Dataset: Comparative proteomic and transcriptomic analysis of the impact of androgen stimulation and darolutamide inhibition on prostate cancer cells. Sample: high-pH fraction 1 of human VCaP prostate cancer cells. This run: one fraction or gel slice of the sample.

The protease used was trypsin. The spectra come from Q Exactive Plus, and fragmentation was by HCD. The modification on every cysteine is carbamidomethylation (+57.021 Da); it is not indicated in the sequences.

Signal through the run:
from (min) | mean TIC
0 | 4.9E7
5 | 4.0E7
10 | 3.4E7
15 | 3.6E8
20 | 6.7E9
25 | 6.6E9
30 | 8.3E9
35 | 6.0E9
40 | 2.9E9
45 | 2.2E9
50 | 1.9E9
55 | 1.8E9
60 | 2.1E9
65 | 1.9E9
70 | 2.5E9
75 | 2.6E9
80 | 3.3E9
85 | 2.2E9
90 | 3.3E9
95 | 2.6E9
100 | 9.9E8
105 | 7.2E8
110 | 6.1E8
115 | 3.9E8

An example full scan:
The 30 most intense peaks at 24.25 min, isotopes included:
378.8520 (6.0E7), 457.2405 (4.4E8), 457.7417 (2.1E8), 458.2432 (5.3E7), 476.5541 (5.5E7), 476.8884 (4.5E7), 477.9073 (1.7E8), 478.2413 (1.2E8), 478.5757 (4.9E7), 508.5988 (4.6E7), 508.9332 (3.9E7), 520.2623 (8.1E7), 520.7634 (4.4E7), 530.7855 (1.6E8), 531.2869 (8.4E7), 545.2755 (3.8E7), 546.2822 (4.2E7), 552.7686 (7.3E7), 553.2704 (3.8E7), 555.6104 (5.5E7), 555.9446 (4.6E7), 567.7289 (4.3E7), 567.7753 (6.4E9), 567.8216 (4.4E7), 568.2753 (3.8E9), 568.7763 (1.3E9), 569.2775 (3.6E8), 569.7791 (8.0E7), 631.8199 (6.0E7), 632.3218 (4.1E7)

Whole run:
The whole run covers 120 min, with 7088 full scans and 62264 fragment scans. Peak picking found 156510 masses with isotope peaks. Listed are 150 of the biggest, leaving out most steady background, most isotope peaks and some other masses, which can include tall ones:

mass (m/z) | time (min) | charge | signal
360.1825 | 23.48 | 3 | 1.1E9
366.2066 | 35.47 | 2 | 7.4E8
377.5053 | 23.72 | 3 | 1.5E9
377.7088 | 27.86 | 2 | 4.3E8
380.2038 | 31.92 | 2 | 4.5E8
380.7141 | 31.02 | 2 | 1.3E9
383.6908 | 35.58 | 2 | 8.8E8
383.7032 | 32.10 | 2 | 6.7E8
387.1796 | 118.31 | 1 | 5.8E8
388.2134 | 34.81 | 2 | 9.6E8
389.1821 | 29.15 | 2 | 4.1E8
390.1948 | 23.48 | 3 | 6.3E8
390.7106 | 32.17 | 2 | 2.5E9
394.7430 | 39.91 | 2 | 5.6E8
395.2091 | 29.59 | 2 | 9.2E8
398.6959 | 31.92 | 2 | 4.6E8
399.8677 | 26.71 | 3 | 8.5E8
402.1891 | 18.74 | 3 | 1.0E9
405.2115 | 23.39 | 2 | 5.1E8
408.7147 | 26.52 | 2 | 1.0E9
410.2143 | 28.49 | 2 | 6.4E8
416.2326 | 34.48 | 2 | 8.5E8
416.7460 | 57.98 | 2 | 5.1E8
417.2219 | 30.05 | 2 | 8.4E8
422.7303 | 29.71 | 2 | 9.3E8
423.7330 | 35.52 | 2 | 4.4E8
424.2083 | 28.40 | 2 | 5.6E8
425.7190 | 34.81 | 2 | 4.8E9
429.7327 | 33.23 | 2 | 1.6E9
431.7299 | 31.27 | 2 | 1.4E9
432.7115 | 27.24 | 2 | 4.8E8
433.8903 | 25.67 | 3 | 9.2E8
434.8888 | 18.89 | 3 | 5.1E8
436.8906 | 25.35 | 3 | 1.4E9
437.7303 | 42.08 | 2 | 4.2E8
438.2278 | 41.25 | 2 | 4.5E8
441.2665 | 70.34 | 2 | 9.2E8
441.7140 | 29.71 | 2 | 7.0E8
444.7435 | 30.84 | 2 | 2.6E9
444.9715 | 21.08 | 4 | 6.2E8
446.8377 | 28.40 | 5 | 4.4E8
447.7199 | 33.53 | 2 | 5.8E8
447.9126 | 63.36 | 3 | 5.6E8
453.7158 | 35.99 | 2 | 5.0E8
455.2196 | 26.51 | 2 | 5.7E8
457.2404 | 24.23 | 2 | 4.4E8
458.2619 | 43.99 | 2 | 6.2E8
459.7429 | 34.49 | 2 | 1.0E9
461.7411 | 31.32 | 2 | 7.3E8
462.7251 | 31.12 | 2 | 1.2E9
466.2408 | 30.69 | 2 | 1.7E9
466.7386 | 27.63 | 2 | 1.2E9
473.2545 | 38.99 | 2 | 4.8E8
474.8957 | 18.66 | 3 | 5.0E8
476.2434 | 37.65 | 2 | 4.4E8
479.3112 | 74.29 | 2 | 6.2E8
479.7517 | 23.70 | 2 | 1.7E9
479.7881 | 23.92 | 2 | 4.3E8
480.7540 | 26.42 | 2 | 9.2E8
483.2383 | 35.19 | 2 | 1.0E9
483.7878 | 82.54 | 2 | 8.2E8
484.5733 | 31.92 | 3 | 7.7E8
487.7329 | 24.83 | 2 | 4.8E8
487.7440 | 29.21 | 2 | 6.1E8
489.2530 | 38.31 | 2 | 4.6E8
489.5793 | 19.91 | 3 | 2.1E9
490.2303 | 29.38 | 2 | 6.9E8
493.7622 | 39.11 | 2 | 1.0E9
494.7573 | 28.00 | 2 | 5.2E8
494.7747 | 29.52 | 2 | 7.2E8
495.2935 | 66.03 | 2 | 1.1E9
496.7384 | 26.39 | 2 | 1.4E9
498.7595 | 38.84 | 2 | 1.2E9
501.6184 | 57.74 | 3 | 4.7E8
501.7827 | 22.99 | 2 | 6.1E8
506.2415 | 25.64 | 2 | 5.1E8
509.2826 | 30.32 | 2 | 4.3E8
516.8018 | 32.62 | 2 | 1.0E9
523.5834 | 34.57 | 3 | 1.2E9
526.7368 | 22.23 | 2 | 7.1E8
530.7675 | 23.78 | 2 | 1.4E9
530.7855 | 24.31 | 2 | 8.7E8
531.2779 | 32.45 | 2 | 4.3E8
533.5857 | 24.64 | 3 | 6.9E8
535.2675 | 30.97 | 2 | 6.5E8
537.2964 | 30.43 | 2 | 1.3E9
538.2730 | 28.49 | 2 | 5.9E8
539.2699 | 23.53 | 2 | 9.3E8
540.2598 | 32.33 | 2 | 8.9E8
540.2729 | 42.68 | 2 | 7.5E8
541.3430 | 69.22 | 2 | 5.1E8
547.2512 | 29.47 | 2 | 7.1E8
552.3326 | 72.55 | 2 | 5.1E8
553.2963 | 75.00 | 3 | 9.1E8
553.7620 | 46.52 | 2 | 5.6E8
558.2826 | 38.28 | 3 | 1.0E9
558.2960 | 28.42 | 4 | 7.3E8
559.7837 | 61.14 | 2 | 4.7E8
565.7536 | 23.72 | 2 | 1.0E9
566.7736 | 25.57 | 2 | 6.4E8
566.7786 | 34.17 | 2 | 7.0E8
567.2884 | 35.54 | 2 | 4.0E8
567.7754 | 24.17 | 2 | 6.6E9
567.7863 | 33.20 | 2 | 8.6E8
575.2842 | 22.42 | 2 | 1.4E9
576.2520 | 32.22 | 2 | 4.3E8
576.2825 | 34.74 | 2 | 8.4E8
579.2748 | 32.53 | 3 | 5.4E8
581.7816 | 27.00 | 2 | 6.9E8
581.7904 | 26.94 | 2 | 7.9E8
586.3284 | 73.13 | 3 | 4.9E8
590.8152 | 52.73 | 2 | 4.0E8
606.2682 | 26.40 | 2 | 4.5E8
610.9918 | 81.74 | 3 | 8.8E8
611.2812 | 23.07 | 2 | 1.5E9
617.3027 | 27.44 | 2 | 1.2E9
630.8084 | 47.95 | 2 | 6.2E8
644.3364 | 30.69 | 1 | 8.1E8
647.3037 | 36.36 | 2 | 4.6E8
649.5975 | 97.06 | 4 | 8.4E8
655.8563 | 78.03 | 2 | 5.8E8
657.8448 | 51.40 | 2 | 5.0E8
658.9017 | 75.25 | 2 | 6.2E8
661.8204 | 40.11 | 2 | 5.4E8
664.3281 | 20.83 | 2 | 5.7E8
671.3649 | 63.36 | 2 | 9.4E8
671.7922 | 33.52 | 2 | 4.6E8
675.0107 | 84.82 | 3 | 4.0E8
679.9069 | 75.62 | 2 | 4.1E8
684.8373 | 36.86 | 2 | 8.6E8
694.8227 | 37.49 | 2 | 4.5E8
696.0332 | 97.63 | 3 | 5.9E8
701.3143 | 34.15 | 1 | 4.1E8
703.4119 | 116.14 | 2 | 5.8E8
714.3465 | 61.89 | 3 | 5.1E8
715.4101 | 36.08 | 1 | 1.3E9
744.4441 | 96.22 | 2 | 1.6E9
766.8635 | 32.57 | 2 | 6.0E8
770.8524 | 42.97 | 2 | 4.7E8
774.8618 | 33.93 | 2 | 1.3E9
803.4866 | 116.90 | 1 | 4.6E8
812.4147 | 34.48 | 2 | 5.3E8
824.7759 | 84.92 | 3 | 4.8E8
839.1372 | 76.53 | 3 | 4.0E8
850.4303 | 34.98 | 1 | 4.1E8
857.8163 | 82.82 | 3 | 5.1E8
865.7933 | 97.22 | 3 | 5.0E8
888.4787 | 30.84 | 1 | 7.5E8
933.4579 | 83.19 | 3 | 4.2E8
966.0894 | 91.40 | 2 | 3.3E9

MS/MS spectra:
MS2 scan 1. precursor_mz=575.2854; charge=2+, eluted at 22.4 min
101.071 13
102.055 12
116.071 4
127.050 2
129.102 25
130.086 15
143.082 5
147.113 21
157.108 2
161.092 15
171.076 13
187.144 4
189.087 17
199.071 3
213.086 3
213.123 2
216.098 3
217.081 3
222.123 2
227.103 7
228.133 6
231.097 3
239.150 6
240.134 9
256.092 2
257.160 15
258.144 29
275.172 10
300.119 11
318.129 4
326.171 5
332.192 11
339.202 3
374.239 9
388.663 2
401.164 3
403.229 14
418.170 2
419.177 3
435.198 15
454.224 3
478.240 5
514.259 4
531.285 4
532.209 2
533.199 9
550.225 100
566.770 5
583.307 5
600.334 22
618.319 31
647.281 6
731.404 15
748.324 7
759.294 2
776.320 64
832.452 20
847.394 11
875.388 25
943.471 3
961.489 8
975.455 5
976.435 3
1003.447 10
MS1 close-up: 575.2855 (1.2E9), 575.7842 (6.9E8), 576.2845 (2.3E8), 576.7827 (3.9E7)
Fragment assignments: 147.113 y(1)+ | 275.172 y(2)+ | 332.192 y(3)+ | 403.229 y(4)+ | 531.285 y(5)+ | 618.319 y(6)+ | 731.404 y(7)+ | 832.452 y(8)+ | 961.489 y(9)+ | 189.087 b(2)+ | 318.129 b(3)+ | 419.177 b(4)+ | 129.102 y(1)-H2O+ | 130.086 y(1)-NH3+ | 257.160 y(2)-H2O+ | 258.144 y(2)-NH3+ | 171.076 b(2)-H2O+ | 300.119 b(3)-H2O+ | 401.164 b(4)-H2O+ | 161.092 a(2)+ | 101.071 immonium Q | 102.055 immonium E
Proposed peptides:
- TSETLSQAGQK (0.90)
Another precursor seems to contribute: RYDDPEVQK, 2+, precursor 575.28. Ions: 374.239 y(3)+ | 435.198 b(3)+ | 550.225 b(4)+ | 600.334 y(5)+ | 647.281 b(5)+ | 776.320 b(6)+ | 875.388 b(7)+ | 1003.447 b(8)+

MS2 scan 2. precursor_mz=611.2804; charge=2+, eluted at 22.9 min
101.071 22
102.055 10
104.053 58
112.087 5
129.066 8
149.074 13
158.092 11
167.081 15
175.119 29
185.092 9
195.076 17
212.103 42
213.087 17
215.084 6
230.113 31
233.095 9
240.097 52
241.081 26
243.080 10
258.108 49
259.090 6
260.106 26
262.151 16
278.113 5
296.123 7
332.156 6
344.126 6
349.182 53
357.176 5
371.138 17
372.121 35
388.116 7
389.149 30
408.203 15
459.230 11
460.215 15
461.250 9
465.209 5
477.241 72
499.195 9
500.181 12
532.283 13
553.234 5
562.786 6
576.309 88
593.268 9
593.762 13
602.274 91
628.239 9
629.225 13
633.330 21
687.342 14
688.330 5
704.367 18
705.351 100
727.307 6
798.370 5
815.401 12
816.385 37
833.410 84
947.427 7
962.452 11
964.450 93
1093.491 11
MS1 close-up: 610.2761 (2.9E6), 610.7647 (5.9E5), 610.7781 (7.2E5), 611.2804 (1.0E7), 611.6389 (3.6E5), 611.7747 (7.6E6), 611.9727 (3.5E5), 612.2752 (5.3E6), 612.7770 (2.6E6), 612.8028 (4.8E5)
Fragment assignments: 175.119 y(1)+ | 262.151 y(2)+ | 349.182 y(3)+ | 477.241 y(4)+ | 576.309 y(5)+ | 705.351 y(6)+ | 833.410 y(7)+ | 964.450 y(8)+ | 1093.491 y(9)+ | 258.108 b(2)+ | 389.149 b(3)+ | 158.092 y(1)-NH3+ | 332.156 y(3)-NH3+ | 459.230 y(4)-H2O+ | 460.215 y(4)-NH3+ | 687.342 y(6)-H2O+ | 688.330 y(6)-NH3+ | 815.401 y(7)-H2O+ | 816.385 y(7)-NH3+ | 408.203 y(7)-H2O++ | 947.427 y(8)-NH3+ | 240.097 b(2)-H2O+ | 241.081 b(2)-NH3+ | 371.138 b(3)-H2O+ | 372.121 b(3)-NH3+ | 499.195 b(4)-H2O+ | 500.181 b(4)-NH3+ | 628.239 b(5)-H2O+ | 629.225 b(5)-NH3+ | 727.307 b(6)-H2O+ | 101.071 a(1)+ | 230.113 a(2)+ | 602.274 precursor-H2O++ | 260.106 MQ internal | 357.176 QEV internal | 102.055 immonium E | 104.053 immonium M | 112.087 immonium R-NH3
Proposed peptides:
- QEMQEVQSSR (0.99)

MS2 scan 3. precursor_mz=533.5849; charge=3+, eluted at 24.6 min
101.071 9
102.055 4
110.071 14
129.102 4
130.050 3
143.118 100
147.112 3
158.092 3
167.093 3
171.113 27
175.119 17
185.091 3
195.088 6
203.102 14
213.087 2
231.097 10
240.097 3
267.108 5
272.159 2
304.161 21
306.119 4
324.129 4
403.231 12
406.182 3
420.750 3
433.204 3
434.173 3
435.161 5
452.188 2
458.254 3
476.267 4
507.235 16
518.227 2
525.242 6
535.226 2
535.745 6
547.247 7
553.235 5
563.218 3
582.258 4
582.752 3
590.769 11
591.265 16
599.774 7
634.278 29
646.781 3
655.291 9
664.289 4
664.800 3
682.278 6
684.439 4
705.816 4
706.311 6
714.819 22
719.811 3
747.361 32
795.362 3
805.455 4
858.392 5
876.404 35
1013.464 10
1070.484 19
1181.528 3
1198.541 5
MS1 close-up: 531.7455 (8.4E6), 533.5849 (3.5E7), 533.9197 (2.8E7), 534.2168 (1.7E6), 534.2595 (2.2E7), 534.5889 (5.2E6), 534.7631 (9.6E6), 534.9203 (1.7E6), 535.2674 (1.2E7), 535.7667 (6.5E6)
Fragment assignments: 175.119 y(1)+ | 304.161 y(2)+ | 433.204 y(3)+ | 547.247 y(4)+ | 634.278 y(5)+ | 747.361 y(6)+ | 876.404 y(7)+ | 1013.464 y(8)+ | 507.235 y(8)++ | 1070.484 y(9)+ | 535.745 y(9)++ | 1198.541 y(10)+ | 599.774 y(10)++ | 664.289 y(11)++ | 714.819 y(12)++ | 171.113 b(2)+ | 272.159 b(3)+ | 158.092 y(1)-NH3+ | 858.392 y(7)-H2O+ | 590.769 y(10)-H2O++ | 591.265 y(10)-NH3++ | 655.291 y(11)-H2O++ | 705.816 y(12)-H2O++ | 706.311 b(7)-NH3+ | 143.118 a(2)+ | 167.093 GH-CO internal | 195.088 GH internal | 203.102 TE-CO internal | 213.087 TE-H2O internal | 231.097 TE internal | 267.108 HE internal | 306.119 GHE-H2O internal | 324.129 GHE internal | 452.188 EQGH internal | 101.071 immonium Q | 102.055 immonium E | 110.071 immonium H
Proposed peptides:
- AVTEQGHELSNEER (0.99)

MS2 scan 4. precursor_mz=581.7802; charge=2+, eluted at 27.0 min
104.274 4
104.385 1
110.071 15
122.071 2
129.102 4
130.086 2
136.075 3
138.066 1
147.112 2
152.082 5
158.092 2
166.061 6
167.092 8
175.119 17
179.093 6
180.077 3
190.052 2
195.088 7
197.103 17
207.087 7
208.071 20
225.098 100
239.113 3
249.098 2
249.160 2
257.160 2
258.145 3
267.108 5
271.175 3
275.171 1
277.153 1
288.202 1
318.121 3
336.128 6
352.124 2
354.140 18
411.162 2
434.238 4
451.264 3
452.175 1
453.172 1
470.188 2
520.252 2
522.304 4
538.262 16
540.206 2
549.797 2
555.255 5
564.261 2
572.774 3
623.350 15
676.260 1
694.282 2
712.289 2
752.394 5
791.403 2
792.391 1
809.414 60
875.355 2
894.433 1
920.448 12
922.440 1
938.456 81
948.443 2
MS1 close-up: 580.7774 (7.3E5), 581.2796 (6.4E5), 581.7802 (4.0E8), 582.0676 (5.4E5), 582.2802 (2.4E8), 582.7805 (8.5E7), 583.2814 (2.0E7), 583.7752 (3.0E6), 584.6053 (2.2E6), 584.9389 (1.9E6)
Fragment assignments: 175.119 y(1)+ | 288.202 y(2)+ | 451.264 y(3)+ | 522.304 y(4)+ | 623.350 y(5)+ | 752.394 y(6)+ | 809.414 y(7)+ | 938.456 y(8)+ | 538.262 y(9)++ | 225.098 b(2)+ | 354.140 b(3)+ | 411.162 b(4)+ | 540.206 b(5)+ | 712.289 b(7)+ | 875.355 b(8)+ | 158.092 y(1)-NH3+ | 271.175 y(2)-NH3+ | 434.238 y(3)-NH3+ | 791.403 y(7)-H2O+ | 792.391 y(7)-NH3+ | 920.448 y(8)-H2O+ | 207.087 b(2)-H2O+ | 336.128 b(3)-H2O+ | 694.282 b(7)-H2O+ | 197.103 a(2)+ | 572.774 precursor-H2O++ | 239.113 HE-CO internal | 249.098 HE-H2O internal | 249.160 YI-CO internal | 267.108 HE internal | 277.153 YI internal | 453.172 HEGE internal | 110.071 immonium H | 136.075 immonium Y
Proposed peptides:
- SHEGETAYIR (0.99)

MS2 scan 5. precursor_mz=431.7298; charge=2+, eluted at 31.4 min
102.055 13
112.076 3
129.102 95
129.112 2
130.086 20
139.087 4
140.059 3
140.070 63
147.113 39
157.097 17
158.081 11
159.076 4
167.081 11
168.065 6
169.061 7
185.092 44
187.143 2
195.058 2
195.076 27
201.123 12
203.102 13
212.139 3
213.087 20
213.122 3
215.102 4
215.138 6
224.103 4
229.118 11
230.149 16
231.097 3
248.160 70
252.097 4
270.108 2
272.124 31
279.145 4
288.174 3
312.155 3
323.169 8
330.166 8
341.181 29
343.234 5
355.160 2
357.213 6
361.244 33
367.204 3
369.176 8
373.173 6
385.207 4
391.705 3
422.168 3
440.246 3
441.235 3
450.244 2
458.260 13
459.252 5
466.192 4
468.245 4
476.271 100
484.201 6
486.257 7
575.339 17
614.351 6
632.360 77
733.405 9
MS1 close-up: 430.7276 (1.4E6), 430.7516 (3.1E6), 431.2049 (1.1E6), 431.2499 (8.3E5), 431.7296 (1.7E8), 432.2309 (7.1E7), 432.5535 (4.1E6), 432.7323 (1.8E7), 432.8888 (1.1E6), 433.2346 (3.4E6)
Fragment assignments: 147.113 y(1)+ | 248.160 y(2)+ | 361.244 y(3)+ | 476.271 y(4)+ | 575.339 y(5)+ | 288.174 y(5)++ | 632.360 y(6)+ | 733.405 y(7)+ | 367.204 y(7)++ | 231.097 b(2)+ | 129.102 y(1)-H2O+ | 130.086 y(1)-NH3+ | 230.149 y(2)-H2O+ | 343.234 y(3)-H2O+ | 458.260 y(4)-H2O+ | 614.351 y(6)-H2O+ | 213.087 b(2)-H2O+ | 270.108 b(3)-H2O+ | 369.176 b(4)-H2O+ | 484.201 b(5)-H2O+ | 102.055 a(1)+ | 203.102 a(2)+ | 157.097 GV internal | 159.076 TG internal | 187.143 LT-CO internal | 201.123 DL-CO internal | 215.102 VD internal | 215.138 LT internal | 229.118 DL internal | 272.124 GVD internal | 312.155 DLT-H2O internal | 330.166 DLT internal | 373.173 TGVD internal | 385.207 GVDL internal
Proposed peptides:
- ETGVDLTK (0.99)

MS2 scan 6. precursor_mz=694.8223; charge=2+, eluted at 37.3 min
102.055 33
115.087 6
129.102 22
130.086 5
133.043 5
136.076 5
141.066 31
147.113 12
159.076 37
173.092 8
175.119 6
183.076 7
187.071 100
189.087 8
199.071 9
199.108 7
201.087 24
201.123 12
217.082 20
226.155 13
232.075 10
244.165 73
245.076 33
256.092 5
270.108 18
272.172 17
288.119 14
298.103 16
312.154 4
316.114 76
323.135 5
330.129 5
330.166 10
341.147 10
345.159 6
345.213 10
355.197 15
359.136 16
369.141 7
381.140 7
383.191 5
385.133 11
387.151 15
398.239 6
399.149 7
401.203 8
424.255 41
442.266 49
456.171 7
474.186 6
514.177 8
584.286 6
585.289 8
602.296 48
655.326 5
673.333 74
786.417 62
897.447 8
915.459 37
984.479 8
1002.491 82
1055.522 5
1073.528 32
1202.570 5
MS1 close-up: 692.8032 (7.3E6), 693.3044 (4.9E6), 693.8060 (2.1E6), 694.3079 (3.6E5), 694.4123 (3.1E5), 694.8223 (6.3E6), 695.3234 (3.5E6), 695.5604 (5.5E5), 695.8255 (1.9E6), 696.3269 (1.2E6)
Fragment assignments: 147.113 y(1)+ | 244.165 y(2)+ | 345.213 y(3)+ | 442.266 y(4)+ | 602.296 y(5)+ | 673.333 y(6)+ | 786.417 y(7)+ | 915.459 y(8)+ | 1002.491 y(9)+ | 1073.528 y(10)+ | 1202.570 y(11)+ | 187.071 b(2)+ | 316.114 b(3)+ | 387.151 b(4)+ | 474.186 b(5)+ | 129.102 y(1)-H2O+ | 130.086 y(1)-NH3+ | 226.155 y(2)-H2O+ | 424.255 y(4)-H2O+ | 584.286 y(5)-H2O+ | 655.326 y(6)-H2O+ | 897.447 y(8)-H2O+ | 984.479 y(9)-H2O+ | 1055.522 y(10)-H2O+ | 298.103 b(3)-H2O+ | 369.141 b(4)-H2O+ | 456.171 b(5)-H2O+ | 159.076 a(2)+ | 288.119 a(3)+ | 173.092 EA-CO internal | 183.076 EA-H2O internal | 189.087 SE-CO internal | 199.071 SE-H2O internal | 199.108 PT internal | 201.087 EA internal | 217.082 SE internal | 232.075 AC internal | 245.076 DE internal | 312.154 SEL-H2O internal | 330.166 SEL internal | 345.159 LAC internal | 359.136 CPT internal | 401.203 ASEL internal | 102.055 immonium E | 133.043 immonium C(cam)
Proposed peptides:
- ADEASELACPTPK (0.99)

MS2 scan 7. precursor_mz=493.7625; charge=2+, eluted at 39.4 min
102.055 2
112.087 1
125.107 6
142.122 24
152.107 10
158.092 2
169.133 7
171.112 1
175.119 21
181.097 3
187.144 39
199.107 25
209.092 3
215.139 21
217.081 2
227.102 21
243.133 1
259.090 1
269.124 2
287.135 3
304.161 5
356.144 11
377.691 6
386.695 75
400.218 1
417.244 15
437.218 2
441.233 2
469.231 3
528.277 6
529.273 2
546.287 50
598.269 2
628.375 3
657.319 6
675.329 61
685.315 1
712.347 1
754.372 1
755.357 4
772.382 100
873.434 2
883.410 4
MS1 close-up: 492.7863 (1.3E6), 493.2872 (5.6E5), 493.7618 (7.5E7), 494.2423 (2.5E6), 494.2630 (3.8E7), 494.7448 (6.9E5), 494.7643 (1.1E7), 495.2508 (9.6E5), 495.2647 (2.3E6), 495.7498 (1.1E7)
Fragment assignments: 175.119 y(1)+ | 304.161 y(2)+ | 417.244 y(3)+ | 546.287 y(4)+ | 675.329 y(5)+ | 772.382 y(6)+ | 386.695 y(6)++ | 873.434 y(7)+ | 437.218 y(7)++ | 215.139 b(2)+ | 441.233 b(4)+ | 158.092 y(1)-NH3+ | 287.135 y(2)-NH3+ | 400.218 y(3)-NH3+ | 528.277 y(4)-H2O+ | 657.319 y(5)-H2O+ | 754.372 y(6)-H2O+ | 755.357 y(6)-NH3+ | 377.691 y(6)-H2O++ | 187.144 a(2)+ | 171.112 TP-CO internal | 181.097 TP-H2O internal | 199.107 TP internal | 209.092 PE-H2O internal | 227.102 PE internal | 243.133 EI internal | 259.090 EE internal | 356.144 PEE internal | 469.231 PEEI internal | 598.269 PEEIE internal | 102.055 immonium E | 112.087 immonium R-NH3
Proposed peptides:
- LTPEEIER (0.95)

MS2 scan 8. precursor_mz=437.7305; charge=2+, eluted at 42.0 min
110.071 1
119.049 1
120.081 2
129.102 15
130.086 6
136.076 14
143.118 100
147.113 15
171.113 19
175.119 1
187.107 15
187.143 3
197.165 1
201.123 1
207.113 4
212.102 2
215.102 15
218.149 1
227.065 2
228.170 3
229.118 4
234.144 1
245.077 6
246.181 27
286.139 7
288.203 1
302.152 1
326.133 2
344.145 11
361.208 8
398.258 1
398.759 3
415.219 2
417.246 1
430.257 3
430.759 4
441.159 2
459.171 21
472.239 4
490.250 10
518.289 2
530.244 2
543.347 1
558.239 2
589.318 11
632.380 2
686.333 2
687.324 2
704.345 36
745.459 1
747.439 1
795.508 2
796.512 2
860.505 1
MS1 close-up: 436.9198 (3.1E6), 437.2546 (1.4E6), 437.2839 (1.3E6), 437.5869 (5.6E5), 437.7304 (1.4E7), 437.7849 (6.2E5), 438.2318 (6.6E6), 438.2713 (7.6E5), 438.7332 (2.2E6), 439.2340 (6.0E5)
Fragment assignments: 147.113 y(1)+ | 246.181 y(2)+ | 361.208 y(3)+ | 490.250 y(4)+ | 589.318 y(5)+ | 704.345 y(6)+ | 171.113 b(2)+ | 286.139 b(3)+ | 129.102 y(1)-H2O+ | 130.086 y(1)-NH3+ | 228.170 y(2)-H2O+ | 472.239 y(4)-H2O+ | 686.333 y(6)-H2O+ | 687.324 y(6)-NH3+ | 143.118 a(2)+ | 187.107 DV-CO internal | 201.123 LD-CO internal | 215.102 DV internal | 227.065 ED-H2O internal | 229.118 LD internal | 245.077 ED internal | 326.133 DVE-H2O internal | 344.145 DVE internal | 459.171 DVED internal
Proposed peptides:
- GLDVEDVK (0.99)

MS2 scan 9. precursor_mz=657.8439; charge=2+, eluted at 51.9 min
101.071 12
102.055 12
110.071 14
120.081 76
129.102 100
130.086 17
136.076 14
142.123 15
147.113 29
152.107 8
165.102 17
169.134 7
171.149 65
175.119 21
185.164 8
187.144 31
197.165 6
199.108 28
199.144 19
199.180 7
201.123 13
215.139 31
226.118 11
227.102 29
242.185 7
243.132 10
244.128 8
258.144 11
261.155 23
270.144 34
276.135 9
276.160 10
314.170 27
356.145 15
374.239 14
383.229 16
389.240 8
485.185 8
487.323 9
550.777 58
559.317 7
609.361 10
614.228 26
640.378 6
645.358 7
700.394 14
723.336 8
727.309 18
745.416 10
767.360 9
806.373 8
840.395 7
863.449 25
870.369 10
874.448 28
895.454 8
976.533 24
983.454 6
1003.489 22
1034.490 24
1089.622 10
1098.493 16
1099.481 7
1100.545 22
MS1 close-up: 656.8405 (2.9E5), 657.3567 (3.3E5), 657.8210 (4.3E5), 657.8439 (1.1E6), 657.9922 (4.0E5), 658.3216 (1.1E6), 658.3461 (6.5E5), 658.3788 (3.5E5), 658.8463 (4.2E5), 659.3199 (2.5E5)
Fragment assignments: 147.113 y(1)+ | 261.155 y(2)+ | 374.239 y(3)+ | 487.323 y(4)+ | 874.448 y(7)+ | 1003.489 y(8)+ | 1100.545 y(9)+ | 550.777 y(9)++ | 215.139 b(2)+ | 129.102 y(1)-H2O+ | 130.086 y(1)-NH3+ | 244.128 y(2)-NH3+ | 187.144 a(2)+ | 356.145 PEE internal | 485.185 PEEE internal | 614.228 PEEEE internal | 727.309 PEEEEI internal | 102.055 immonium E
Proposed peptides:
- LTPEEEEILNK (0.99)

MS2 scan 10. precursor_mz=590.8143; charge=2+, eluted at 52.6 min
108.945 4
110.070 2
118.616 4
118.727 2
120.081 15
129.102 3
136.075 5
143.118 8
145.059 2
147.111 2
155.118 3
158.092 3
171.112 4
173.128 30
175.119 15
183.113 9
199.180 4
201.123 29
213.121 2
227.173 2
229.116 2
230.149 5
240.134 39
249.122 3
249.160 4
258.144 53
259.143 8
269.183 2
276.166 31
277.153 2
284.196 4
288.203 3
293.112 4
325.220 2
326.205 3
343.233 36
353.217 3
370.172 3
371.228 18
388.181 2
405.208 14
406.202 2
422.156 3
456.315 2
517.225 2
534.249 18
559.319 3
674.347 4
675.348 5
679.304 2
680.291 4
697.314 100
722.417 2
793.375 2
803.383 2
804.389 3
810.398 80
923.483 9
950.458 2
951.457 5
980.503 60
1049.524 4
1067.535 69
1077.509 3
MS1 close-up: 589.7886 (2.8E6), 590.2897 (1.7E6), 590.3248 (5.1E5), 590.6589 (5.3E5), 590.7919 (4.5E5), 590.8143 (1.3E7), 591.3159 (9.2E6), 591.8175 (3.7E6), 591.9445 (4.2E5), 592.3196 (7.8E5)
Fragment assignments: 175.119 y(1)+ | 276.166 y(2)+ | 405.208 y(3)+ | 534.249 y(4)+ | 697.314 y(5)+ | 810.398 y(6)+ | 923.483 y(7)+ | 980.503 y(8)+ | 1067.535 y(9)+ | 201.123 b(2)+ | 258.144 b(3)+ | 371.228 b(4)+ | 158.092 y(1)-NH3+ | 259.143 y(2)-NH3+ | 388.181 y(3)-NH3+ | 517.225 y(4)-NH3+ | 679.304 y(5)-H2O+ | 680.291 y(5)-NH3+ | 793.375 y(6)-NH3+ | 1049.524 y(9)-H2O+ | 183.113 b(2)-H2O+ | 240.134 b(3)-H2O+ | 353.217 b(4)-H2O+ | 173.128 a(2)+ | 230.149 a(3)+ | 343.233 a(4)+ | 143.118 GL-CO internal | 145.059 SG internal | 171.112 GL internal | 199.180 LI-CO internal | 227.173 LI internal | 249.160 IY-CO internal | 277.153 IY internal | 284.196 GLI internal | 293.112 YE internal | 422.156 YEE internal | 136.075 immonium Y
Proposed peptides:
- ISGLIYEETR (0.99)

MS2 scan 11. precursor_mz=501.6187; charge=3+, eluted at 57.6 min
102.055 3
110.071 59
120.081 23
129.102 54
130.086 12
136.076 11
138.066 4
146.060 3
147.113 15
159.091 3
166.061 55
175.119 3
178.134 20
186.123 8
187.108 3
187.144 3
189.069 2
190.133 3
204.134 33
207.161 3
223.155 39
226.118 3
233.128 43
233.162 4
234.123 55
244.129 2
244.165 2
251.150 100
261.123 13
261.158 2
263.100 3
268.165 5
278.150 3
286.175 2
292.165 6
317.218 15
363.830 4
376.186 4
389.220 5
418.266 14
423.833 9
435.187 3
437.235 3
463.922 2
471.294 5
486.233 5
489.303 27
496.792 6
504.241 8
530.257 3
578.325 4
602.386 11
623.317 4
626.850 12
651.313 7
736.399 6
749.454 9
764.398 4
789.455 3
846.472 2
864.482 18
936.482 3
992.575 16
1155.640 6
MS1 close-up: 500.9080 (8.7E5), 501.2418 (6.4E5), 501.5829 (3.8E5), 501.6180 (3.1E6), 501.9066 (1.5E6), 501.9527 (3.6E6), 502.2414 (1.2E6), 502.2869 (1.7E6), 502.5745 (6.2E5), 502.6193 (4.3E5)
Fragment assignments: 147.113 y(1)+ | 204.134 y(2)+ | 317.218 y(3)+ | 418.266 y(4)+ | 489.303 y(5)+ | 602.386 y(6)+ | 749.454 y(7)+ | 864.482 y(8)+ | 992.575 y(9)+ | 496.792 y(9)++ | 1155.640 y(10)+ | 578.325 y(10)++ | 626.850 y(11)++ | 463.922 y(12)+++ | 251.150 b(2)+ | 129.102 y(1)-H2O+ | 130.086 y(1)-NH3+ | 186.123 y(2)-H2O+ | 187.108 y(2)-NH3+ | 471.294 y(5)-H2O+ | 846.472 y(8)-H2O+ | 223.155 a(2)+ | 233.128 PY-CO internal | 244.129 KD internal | 261.123 PY internal | 261.158 FI internal | 263.100 DF internal | 268.165 IAT-H2O internal | 286.175 IAT internal | 292.165 YK internal | 376.186 DFI internal | 389.220 PYK internal | 651.313 PYKDF internal | 764.398 PYKDFI internal | 110.071 immonium H | 120.081 immonium F | 136.076 immonium Y
Proposed peptides:
- LHPYKDFIATLGK (0.99)

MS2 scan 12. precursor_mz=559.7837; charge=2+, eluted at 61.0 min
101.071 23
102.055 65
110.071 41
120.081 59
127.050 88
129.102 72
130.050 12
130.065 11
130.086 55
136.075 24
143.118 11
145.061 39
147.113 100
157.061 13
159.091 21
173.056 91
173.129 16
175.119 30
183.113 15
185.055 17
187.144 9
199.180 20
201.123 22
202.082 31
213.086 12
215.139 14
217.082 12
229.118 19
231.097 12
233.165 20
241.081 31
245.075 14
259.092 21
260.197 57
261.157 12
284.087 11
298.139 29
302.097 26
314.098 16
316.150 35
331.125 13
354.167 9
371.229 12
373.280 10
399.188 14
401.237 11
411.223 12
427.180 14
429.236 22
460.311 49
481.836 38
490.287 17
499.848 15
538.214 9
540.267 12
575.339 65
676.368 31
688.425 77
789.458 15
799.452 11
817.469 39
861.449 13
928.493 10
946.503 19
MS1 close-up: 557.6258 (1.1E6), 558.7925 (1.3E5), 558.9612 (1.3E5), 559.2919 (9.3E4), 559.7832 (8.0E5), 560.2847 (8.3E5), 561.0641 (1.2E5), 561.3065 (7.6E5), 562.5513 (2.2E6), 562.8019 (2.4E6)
Fragment assignments: 147.113 y(1)+ | 260.197 y(2)+ | 373.280 y(3)+ | 460.311 y(4)+ | 575.339 y(5)+ | 688.425 y(6)+ | 817.469 y(7)+ | 946.503 y(8)+ | 173.056 b(2)+ | 302.097 b(3)+ | 129.102 y(1)-H2O+ | 130.086 y(1)-NH3+ | 799.452 y(7)-H2O+ | 928.493 y(8)-H2O+ | 284.087 b(3)-H2O+ | 145.061 a(2)+ | 298.139 LDS-H2O internal | 316.150 LDS internal | 429.236 LDSL internal | 102.055 immonium E
Proposed peptides:
- GDEELDSLIK (0.99)

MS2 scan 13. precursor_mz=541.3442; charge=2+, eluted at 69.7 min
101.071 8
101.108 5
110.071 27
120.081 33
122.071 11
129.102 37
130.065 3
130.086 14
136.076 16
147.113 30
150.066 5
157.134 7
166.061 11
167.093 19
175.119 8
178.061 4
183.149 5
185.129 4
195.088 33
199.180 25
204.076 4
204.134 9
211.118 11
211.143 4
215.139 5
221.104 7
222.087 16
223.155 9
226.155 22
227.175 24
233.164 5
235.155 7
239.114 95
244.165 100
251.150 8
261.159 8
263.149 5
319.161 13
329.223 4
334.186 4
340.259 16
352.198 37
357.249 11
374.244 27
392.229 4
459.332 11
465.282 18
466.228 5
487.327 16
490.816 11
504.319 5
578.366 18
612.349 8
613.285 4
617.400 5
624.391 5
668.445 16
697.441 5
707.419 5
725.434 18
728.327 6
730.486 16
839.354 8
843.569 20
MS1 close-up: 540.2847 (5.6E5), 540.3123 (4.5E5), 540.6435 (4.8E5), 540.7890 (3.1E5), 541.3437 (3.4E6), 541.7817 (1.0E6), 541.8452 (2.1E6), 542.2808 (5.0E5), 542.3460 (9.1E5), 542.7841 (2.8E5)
Fragment assignments: 147.113 y(1)+ | 244.165 y(2)+ | 357.249 y(3)+ | 504.319 y(4)+ | 617.400 y(5)+ | 730.486 y(6)+ | 843.569 y(7)+ | 490.816 y(8)++ | 239.114 b(2)+ | 352.198 b(3)+ | 465.282 b(4)+ | 578.366 b(5)+ | 725.434 b(6)+ | 129.102 y(1)-H2O+ | 130.086 y(1)-NH3+ | 226.155 y(2)-H2O+ | 221.104 b(2)-H2O+ | 334.186 b(3)-H2O+ | 707.419 b(6)-H2O+ | 211.118 a(2)+ | 697.441 a(6)+ | 183.149 LP-CO internal | 199.180 IL-CO internal | 211.143 LP internal | 223.155 HI-CO internal | 227.175 IL internal | 233.164 LF-CO internal | 251.150 HI internal | 261.159 LF internal | 340.259 ILL internal | 374.244 LLF internal | 487.327 ILLF internal | 101.108 immonium K | 110.071 immonium H | 120.081 immonium F
Proposed peptides:
- THILLFLPK (0.99)

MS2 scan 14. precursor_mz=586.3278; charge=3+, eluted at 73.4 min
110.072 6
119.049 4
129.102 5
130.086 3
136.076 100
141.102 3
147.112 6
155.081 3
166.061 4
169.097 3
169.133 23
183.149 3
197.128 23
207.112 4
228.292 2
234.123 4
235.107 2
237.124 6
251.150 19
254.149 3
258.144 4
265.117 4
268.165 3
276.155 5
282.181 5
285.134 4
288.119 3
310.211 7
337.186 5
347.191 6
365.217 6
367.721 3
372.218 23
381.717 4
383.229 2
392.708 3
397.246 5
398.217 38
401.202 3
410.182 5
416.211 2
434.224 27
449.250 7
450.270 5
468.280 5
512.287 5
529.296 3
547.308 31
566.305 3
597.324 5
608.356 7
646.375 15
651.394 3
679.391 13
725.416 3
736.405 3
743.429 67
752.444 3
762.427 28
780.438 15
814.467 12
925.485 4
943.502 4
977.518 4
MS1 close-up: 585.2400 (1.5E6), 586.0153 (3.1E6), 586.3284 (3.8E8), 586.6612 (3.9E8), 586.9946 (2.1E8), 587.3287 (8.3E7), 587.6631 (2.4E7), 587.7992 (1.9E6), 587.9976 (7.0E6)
Fragment assignments: 147.112 y(1)+ | 276.155 y(2)+ | 347.191 y(3)+ | 434.224 y(4)+ | 547.308 y(5)+ | 646.375 y(6)+ | 743.429 y(7)+ | 372.218 y(7)++ | 814.467 y(8)+ | 251.150 b(2)+ | 398.217 b(3)+ | 608.356 b(5)+ | 679.391 b(6)+ | 780.438 b(7)+ | 943.502 b(8)+ | 129.102 y(1)-H2O+ | 130.086 y(1)-NH3+ | 258.144 y(2)-H2O+ | 416.211 y(4)-H2O+ | 529.296 y(5)-H2O+ | 725.416 y(7)-H2O+ | 566.305 y(11)-H2O++ | 762.427 b(7)-H2O+ | 381.717 b(7)-H2O++ | 925.485 b(8)-H2O+ | 651.394 a(6)+ | 752.444 a(7)+ | 141.102 AP-CO internal | 169.097 AP internal | 169.133 PV-CO internal | 197.128 PV internal | 207.112 YA-CO internal | 235.107 YA internal | 237.124 TY-CO internal | 265.117 TY internal | 268.165 APV internal | 282.181 PLA internal | 285.134 HF internal | 288.119 SAE internal | 310.211 PVI internal | 383.229 PLAT internal | 397.246 PVIS internal | 401.202 ISAE internal | 468.280 PVISA internal | 597.324 PVISAE internal | 110.072 immonium H | 136.076 immonium Y
Proposed peptides:
- IHFPLATYAPVISAEK (0.99)

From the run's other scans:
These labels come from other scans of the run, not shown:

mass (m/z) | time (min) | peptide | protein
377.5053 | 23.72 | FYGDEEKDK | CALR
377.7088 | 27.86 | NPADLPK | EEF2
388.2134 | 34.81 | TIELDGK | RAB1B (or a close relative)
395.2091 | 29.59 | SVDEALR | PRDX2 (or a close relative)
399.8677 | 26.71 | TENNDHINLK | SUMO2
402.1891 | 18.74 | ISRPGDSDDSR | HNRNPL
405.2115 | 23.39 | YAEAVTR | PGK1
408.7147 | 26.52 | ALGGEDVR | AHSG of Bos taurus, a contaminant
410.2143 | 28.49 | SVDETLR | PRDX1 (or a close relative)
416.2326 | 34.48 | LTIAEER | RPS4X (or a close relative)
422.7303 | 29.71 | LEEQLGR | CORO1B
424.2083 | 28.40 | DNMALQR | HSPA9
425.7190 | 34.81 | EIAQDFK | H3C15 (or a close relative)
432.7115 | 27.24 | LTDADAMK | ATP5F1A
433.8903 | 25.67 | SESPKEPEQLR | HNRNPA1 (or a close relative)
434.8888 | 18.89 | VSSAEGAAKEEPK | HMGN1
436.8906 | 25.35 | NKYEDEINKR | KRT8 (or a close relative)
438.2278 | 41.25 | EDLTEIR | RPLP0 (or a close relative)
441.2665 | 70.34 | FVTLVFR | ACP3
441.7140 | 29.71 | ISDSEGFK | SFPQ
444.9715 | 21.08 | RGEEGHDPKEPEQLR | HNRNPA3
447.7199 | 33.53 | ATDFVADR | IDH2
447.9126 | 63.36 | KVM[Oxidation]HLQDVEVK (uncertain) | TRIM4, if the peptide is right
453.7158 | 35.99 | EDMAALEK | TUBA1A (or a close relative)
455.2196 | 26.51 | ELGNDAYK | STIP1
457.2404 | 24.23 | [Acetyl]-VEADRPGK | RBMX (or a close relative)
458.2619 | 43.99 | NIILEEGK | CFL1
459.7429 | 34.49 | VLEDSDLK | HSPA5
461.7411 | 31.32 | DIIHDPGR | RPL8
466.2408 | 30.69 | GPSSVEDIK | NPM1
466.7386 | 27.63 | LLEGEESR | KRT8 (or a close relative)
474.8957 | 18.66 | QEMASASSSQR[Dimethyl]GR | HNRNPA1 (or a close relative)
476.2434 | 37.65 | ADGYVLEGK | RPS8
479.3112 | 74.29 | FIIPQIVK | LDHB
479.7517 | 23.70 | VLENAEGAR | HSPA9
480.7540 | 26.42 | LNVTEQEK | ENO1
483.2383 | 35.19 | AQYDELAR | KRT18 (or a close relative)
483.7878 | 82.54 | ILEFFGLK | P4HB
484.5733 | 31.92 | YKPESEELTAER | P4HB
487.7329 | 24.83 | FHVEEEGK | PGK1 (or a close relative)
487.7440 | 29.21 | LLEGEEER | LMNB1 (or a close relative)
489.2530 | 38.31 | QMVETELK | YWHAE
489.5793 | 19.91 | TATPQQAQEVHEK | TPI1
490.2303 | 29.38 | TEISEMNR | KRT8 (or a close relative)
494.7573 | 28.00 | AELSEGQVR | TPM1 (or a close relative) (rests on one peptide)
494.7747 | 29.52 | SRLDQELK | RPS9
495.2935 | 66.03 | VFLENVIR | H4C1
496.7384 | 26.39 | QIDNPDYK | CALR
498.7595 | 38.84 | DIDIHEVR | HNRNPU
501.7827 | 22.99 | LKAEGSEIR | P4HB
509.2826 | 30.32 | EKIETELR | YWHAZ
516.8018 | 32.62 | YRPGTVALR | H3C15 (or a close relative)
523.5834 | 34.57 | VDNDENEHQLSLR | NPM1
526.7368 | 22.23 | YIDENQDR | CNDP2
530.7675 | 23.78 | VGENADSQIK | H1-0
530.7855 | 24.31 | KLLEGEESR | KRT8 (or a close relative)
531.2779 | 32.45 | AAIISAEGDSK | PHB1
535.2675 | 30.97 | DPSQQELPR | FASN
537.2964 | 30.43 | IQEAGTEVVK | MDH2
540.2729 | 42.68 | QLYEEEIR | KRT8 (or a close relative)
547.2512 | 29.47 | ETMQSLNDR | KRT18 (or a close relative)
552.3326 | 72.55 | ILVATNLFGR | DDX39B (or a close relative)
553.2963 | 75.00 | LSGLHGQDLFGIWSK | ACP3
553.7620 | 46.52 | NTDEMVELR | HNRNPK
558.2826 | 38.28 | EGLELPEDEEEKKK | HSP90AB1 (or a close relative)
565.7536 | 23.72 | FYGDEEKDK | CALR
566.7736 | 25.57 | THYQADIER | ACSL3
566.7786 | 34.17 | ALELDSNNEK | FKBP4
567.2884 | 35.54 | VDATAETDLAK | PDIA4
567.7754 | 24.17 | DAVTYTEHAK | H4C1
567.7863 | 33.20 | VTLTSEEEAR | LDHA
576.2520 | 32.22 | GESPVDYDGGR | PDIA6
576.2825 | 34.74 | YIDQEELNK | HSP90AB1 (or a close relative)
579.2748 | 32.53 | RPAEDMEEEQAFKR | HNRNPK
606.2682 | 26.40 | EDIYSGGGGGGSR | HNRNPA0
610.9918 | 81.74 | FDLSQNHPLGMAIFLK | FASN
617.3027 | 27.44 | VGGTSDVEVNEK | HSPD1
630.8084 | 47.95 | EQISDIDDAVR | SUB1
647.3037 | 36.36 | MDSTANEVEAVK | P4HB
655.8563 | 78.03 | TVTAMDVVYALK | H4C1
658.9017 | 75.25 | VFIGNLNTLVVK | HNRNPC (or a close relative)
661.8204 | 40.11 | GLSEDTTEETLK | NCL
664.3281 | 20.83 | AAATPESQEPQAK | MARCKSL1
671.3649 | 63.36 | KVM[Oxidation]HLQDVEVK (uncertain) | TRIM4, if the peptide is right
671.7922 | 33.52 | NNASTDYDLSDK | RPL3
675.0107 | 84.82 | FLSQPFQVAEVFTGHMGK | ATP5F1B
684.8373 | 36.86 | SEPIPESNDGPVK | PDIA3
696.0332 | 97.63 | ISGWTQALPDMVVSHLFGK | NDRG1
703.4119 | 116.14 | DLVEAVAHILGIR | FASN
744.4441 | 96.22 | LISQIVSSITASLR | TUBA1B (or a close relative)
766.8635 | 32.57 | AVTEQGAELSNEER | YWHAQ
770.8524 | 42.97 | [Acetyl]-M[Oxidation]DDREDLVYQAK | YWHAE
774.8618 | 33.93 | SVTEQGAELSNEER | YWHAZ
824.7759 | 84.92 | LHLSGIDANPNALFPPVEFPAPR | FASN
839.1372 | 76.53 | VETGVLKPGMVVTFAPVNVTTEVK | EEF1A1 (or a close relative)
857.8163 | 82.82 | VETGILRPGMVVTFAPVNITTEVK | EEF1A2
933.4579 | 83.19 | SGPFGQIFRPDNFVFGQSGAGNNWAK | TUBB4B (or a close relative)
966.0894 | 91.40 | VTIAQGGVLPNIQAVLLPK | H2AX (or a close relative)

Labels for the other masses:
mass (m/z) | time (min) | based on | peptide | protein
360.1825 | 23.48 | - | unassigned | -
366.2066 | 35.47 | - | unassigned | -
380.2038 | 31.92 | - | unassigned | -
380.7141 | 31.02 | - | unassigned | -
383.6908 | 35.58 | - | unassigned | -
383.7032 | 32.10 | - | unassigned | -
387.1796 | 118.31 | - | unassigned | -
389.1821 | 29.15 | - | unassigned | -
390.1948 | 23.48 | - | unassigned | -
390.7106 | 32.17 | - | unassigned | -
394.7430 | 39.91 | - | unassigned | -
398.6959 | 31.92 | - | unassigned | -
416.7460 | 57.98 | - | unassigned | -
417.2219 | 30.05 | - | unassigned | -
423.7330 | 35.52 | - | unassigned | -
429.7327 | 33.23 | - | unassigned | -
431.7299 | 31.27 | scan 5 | ETGVDLTK | HSPA9
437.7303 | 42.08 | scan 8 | GLDVEDVK | DDX5 (or a close relative)
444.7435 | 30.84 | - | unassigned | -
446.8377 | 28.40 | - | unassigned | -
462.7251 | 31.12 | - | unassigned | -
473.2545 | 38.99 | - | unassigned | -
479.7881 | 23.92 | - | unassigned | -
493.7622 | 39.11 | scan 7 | LTPEEIER | HSPA5 (or a close relative)
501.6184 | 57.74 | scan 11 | LHPYKDFIATLGK | ACP3
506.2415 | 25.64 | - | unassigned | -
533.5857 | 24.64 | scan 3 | AVTEQGHELSNEER | YWHAB
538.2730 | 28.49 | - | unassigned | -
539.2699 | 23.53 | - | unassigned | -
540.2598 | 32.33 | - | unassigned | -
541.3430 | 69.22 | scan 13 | THILLFLPK | P4HB
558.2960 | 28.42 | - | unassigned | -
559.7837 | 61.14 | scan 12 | GDEELDSLIK | H2AZ1 (or a close relative)
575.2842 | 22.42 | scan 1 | TSETLSQAGQK | TPD52
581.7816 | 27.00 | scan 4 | SHEGETAYIR | SRSF1
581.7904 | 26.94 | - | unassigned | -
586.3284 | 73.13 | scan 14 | IHFPLATYAPVISAEK | TUBA1A (or a close relative)
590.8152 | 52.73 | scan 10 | ISGLIYEETR | H4C1
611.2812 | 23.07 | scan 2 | QEMQEVQSSR | HNRNPA2B1
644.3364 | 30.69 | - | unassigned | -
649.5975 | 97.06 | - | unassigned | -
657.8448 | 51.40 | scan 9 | LTPEEEEILNK | RPS8
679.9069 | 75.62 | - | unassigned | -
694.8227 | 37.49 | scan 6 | ADEASELACPTPK | FASN
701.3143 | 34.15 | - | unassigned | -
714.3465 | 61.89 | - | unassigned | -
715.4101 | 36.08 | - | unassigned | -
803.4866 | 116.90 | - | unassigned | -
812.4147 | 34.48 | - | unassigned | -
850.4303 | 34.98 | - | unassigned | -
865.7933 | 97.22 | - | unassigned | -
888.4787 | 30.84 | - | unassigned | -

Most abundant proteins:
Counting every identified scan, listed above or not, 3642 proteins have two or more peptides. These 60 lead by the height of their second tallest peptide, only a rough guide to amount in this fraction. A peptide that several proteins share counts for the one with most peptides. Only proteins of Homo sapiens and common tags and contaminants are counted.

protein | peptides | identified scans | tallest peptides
Stress-70 protein, mitochondrial (HSPA9, P38646) | 31 | 59 | 1.7E9 1.4E9 5.6E8
Calreticulin (CALR, P27797) | 19 | 38 | 1.5E9 1.4E9 5.4E8
Keratin, type II cytoskeletal 8 (KRT8, P05787) | 29 | 50 | 1.4E9 1.2E9 8.7E8
Nucleophosmin (NPM1, P06748) | 10 | 23 | 1.7E9 1.2E9 2.4E8
60 kDa heat shock protein, mitochondrial (HSPD1, P10809) | 34 | 108 | 1.2E9 1.1E9 2.7E8
Histone H4 (H4C1, P62805) | 9 | 72 | 6.6E9 1.1E9 6.3E8
Histone H2AX (H2AX, P16104) (or a close relative) | 8 | 48 | 3.3E9 1.1E9 8.4E8
Endoplasmic reticulum chaperone BiP (HSPA5, P11021) | 34 | 53 | 1.0E9 1.0E9 2.7E8
Histone H3.2 (H3C15, Q71DI3) | 6 | 17 | 4.8E9 1.0E9 6.2E8
Histone H2B type 1-D (H2BC5, P58876) (or a close relative) | 10 | 50 | 1.1E9 9.8E8 3.6E8
Alpha-enolase (ENO1, P06733) | 22 | 51 | 1.8E9 9.2E8 1.8E8
Prostatic acid phosphatase (ACP3, P15309) | 19 | 65 | 9.2E8 9.1E8 5.8E8
Heat shock cognate 71 kDa protein (HSPA8, P11142) | 35 | 83 | 1.5E9 8.7E8 2.4E8
Heat shock protein HSP 90-beta (HSP90AB1, P08238) | 41 | 87 | 1.0E9 8.4E8 3.9E8
14-3-3 protein zeta/delta (YWHAZ, P63104) | 11 | 22 | 1.3E9 7.9E8 4.3E8
Protein disulfide-isomerase (P4HB, P07237) | 27 | 53 | 8.2E8 7.7E8 6.1E8
Keratin, type I cytoskeletal 18 (KRT18, P05783) | 21 | 32 | 1.0E9 7.1E8 1.0E8
Fatty acid synthase (FASN, P49327) | 110 | 218 | 8.8E8 6.5E8 5.8E8
Triosephosphate isomerase (TPI1, P60174) | 16 | 31 | 2.1E9 6.4E8 4.3E8
Heterogeneous nuclear ribonucleoprotein K (HNRNPK, P61978) | 16 | 67 | 5.6E8 5.4E8 3.5E8
Nucleolin (NCL, P19338) | 21 | 28 | 6.4E8 5.4E8 3.6E8
Heterogeneous nuclear ribonucleoprotein A1 (HNRNPA1, P09651) (or a close relative) | 16 | 30 | 9.2E8 5.0E8 1.0E8
Tubulin alpha-1A chain (TUBA1A, Q71U36) (or a close relative) | 20 | 51 | 5.0E8 4.9E8 2.1E8
Phosphoglycerate kinase 1 (PGK1, P00558) | 25 | 48 | 5.1E8 4.8E8 1.8E8
Actin, cytoplasmic 2 (ACTG1, P63261) (or a close relative) | 22 | 51 | 3.7E9 4.7E8 3.5E8
14-3-3 protein epsilon (YWHAE, P62258) | 15 | 35 | 4.7E8 4.6E8 1.1E8
RNA-binding motif protein, X chromosome (RBMX, P38159) | 17 | 24 | 5.1E8 4.4E8 2.8E8
Small ribosomal subunit protein eS8 (RPS8, P62241) | 7 | 7 | 5.0E8 4.4E8 1.2E7
Elongation factor 2 (EEF2, P13639) | 34 | 52 | 5.5E8 4.3E8 1.3E8
Tubulin beta-4B chain (TUBB4B, P68371) | 29 | 85 | 8.0E8 4.2E8 3.5E8
Stress-induced-phosphoprotein 1 (STIP1, P31948) | 30 | 75 | 5.7E8 3.9E8 2.7E8
L-lactate dehydrogenase B chain (LDHB, P07195) | 16 | 29 | 6.2E8 3.9E8 5.3E7
Elongation factor 1-alpha 2 (EEF1A2, Q05639) | 21 | 93 | 5.1E8 3.8E8 2.7E8
Glutamate dehydrogenase 1, mitochondrial (GLUD1, P00367) | 21 | 39 | 3.7E8 3.7E8 8.6E7
Malate dehydrogenase, mitochondrial (MDH2, P40926) | 12 | 22 | 1.3E9 3.7E8 1.9E8
Heterogeneous nuclear ribonucleoprotein D0 (HNRNPD, Q14103) | 12 | 30 | 3.9E8 3.6E8 2.5E8
Histone H1.0 (H1-0, P07305) | 4 | 7 | 1.4E9 3.6E8 3.7E7
Endoplasmin (HSP90B1, P14625) | 41 | 69 | 7.7E8 3.5E8 2.5E8
Calnexin (CANX, P27824) | 23 | 45 | 5.2E8 3.5E8 1.9E8
ATP synthase F(1) complex subunit alpha, mitochondrial (ATP5F1A, P25705) | 25 | 39 | 4.8E8 3.5E8 1.9E8
Pyruvate kinase PKM (PKM, P14618) | 27 | 49 | 9.6E8 3.4E8 1.9E8
Peptidyl-prolyl cis-trans isomerase FKBP4 (FKBP4, Q02790) | 31 | 68 | 7.0E8 3.3E8 2.5E8
Matrin-3 (MATR3, P43243) | 18 | 31 | 3.3E8 3.2E8 1.8E8
Prohibitin 1 (PHB1, P35232) | 9 | 19 | 4.3E8 3.2E8 2.7E8
Large ribosomal subunit protein uL10 (RPLP0, P05388) | 13 | 16 | 4.5E8 3.2E8 4.7E7
Splicing factor, proline- and glutamine-rich (SFPQ, P23246) | 21 | 40 | 7.0E8 3.1E8 8.6E7
Ezrin (EZR, P15311) | 29 | 33 | 5.3E8 3.1E8 2.3E8
Prohibitin-2 (PHB2, Q99623) | 9 | 20 | 3.6E8 3.1E8 8.7E7
Cofilin-1 (CFL1, P23528) | 11 | 18 | 6.2E8 3.1E8 1.3E8
Dihydrolipoyl dehydrogenase, mitochondrial (DLD, P09622) | 11 | 17 | 3.5E8 3.0E8 1.9E8
Protein disulfide-isomerase A3 (PDIA3, P30101) | 26 | 37 | 8.6E8 2.9E8 2.3E8
Coronin-1B (CORO1B, Q9BR76) | 16 | 29 | 9.3E8 2.9E8 1.9E8
Transaldolase (TALDO1, P37837) | 16 | 21 | 3.7E8 2.9E8 1.8E8
Heat shock 70 kDa protein 1A (HSPA1A, P0DMV8) | 15 | 19 | 3.4E8 2.9E8 2.4E8
Heterogeneous nuclear ribonucleoprotein U (HNRNPU, Q00839) | 23 | 44 | 1.2E9 2.7E8 2.3E8
ATP synthase F(1) complex subunit beta, mitochondrial (ATP5F1B, P06576) | 20 | 52 | 4.0E8 2.6E8 1.9E8
T-complex protein 1 subunit beta (CCT2, P78371) | 21 | 30 | 3.5E8 2.6E8 2.1E8
UV excision repair protein RAD23 homolog B (RAD23B, P54727) | 11 | 17 | 3.8E8 2.6E8 8.6E7
Protein disulfide-isomerase A4 (PDIA4, P13667) | 25 | 40 | 4.0E8 2.5E8 1.9E8
Isocitrate dehydrogenase [NADP], mitochondrial (IDH2, P48735) | 19 | 36 | 5.8E8 2.5E8 2.0E8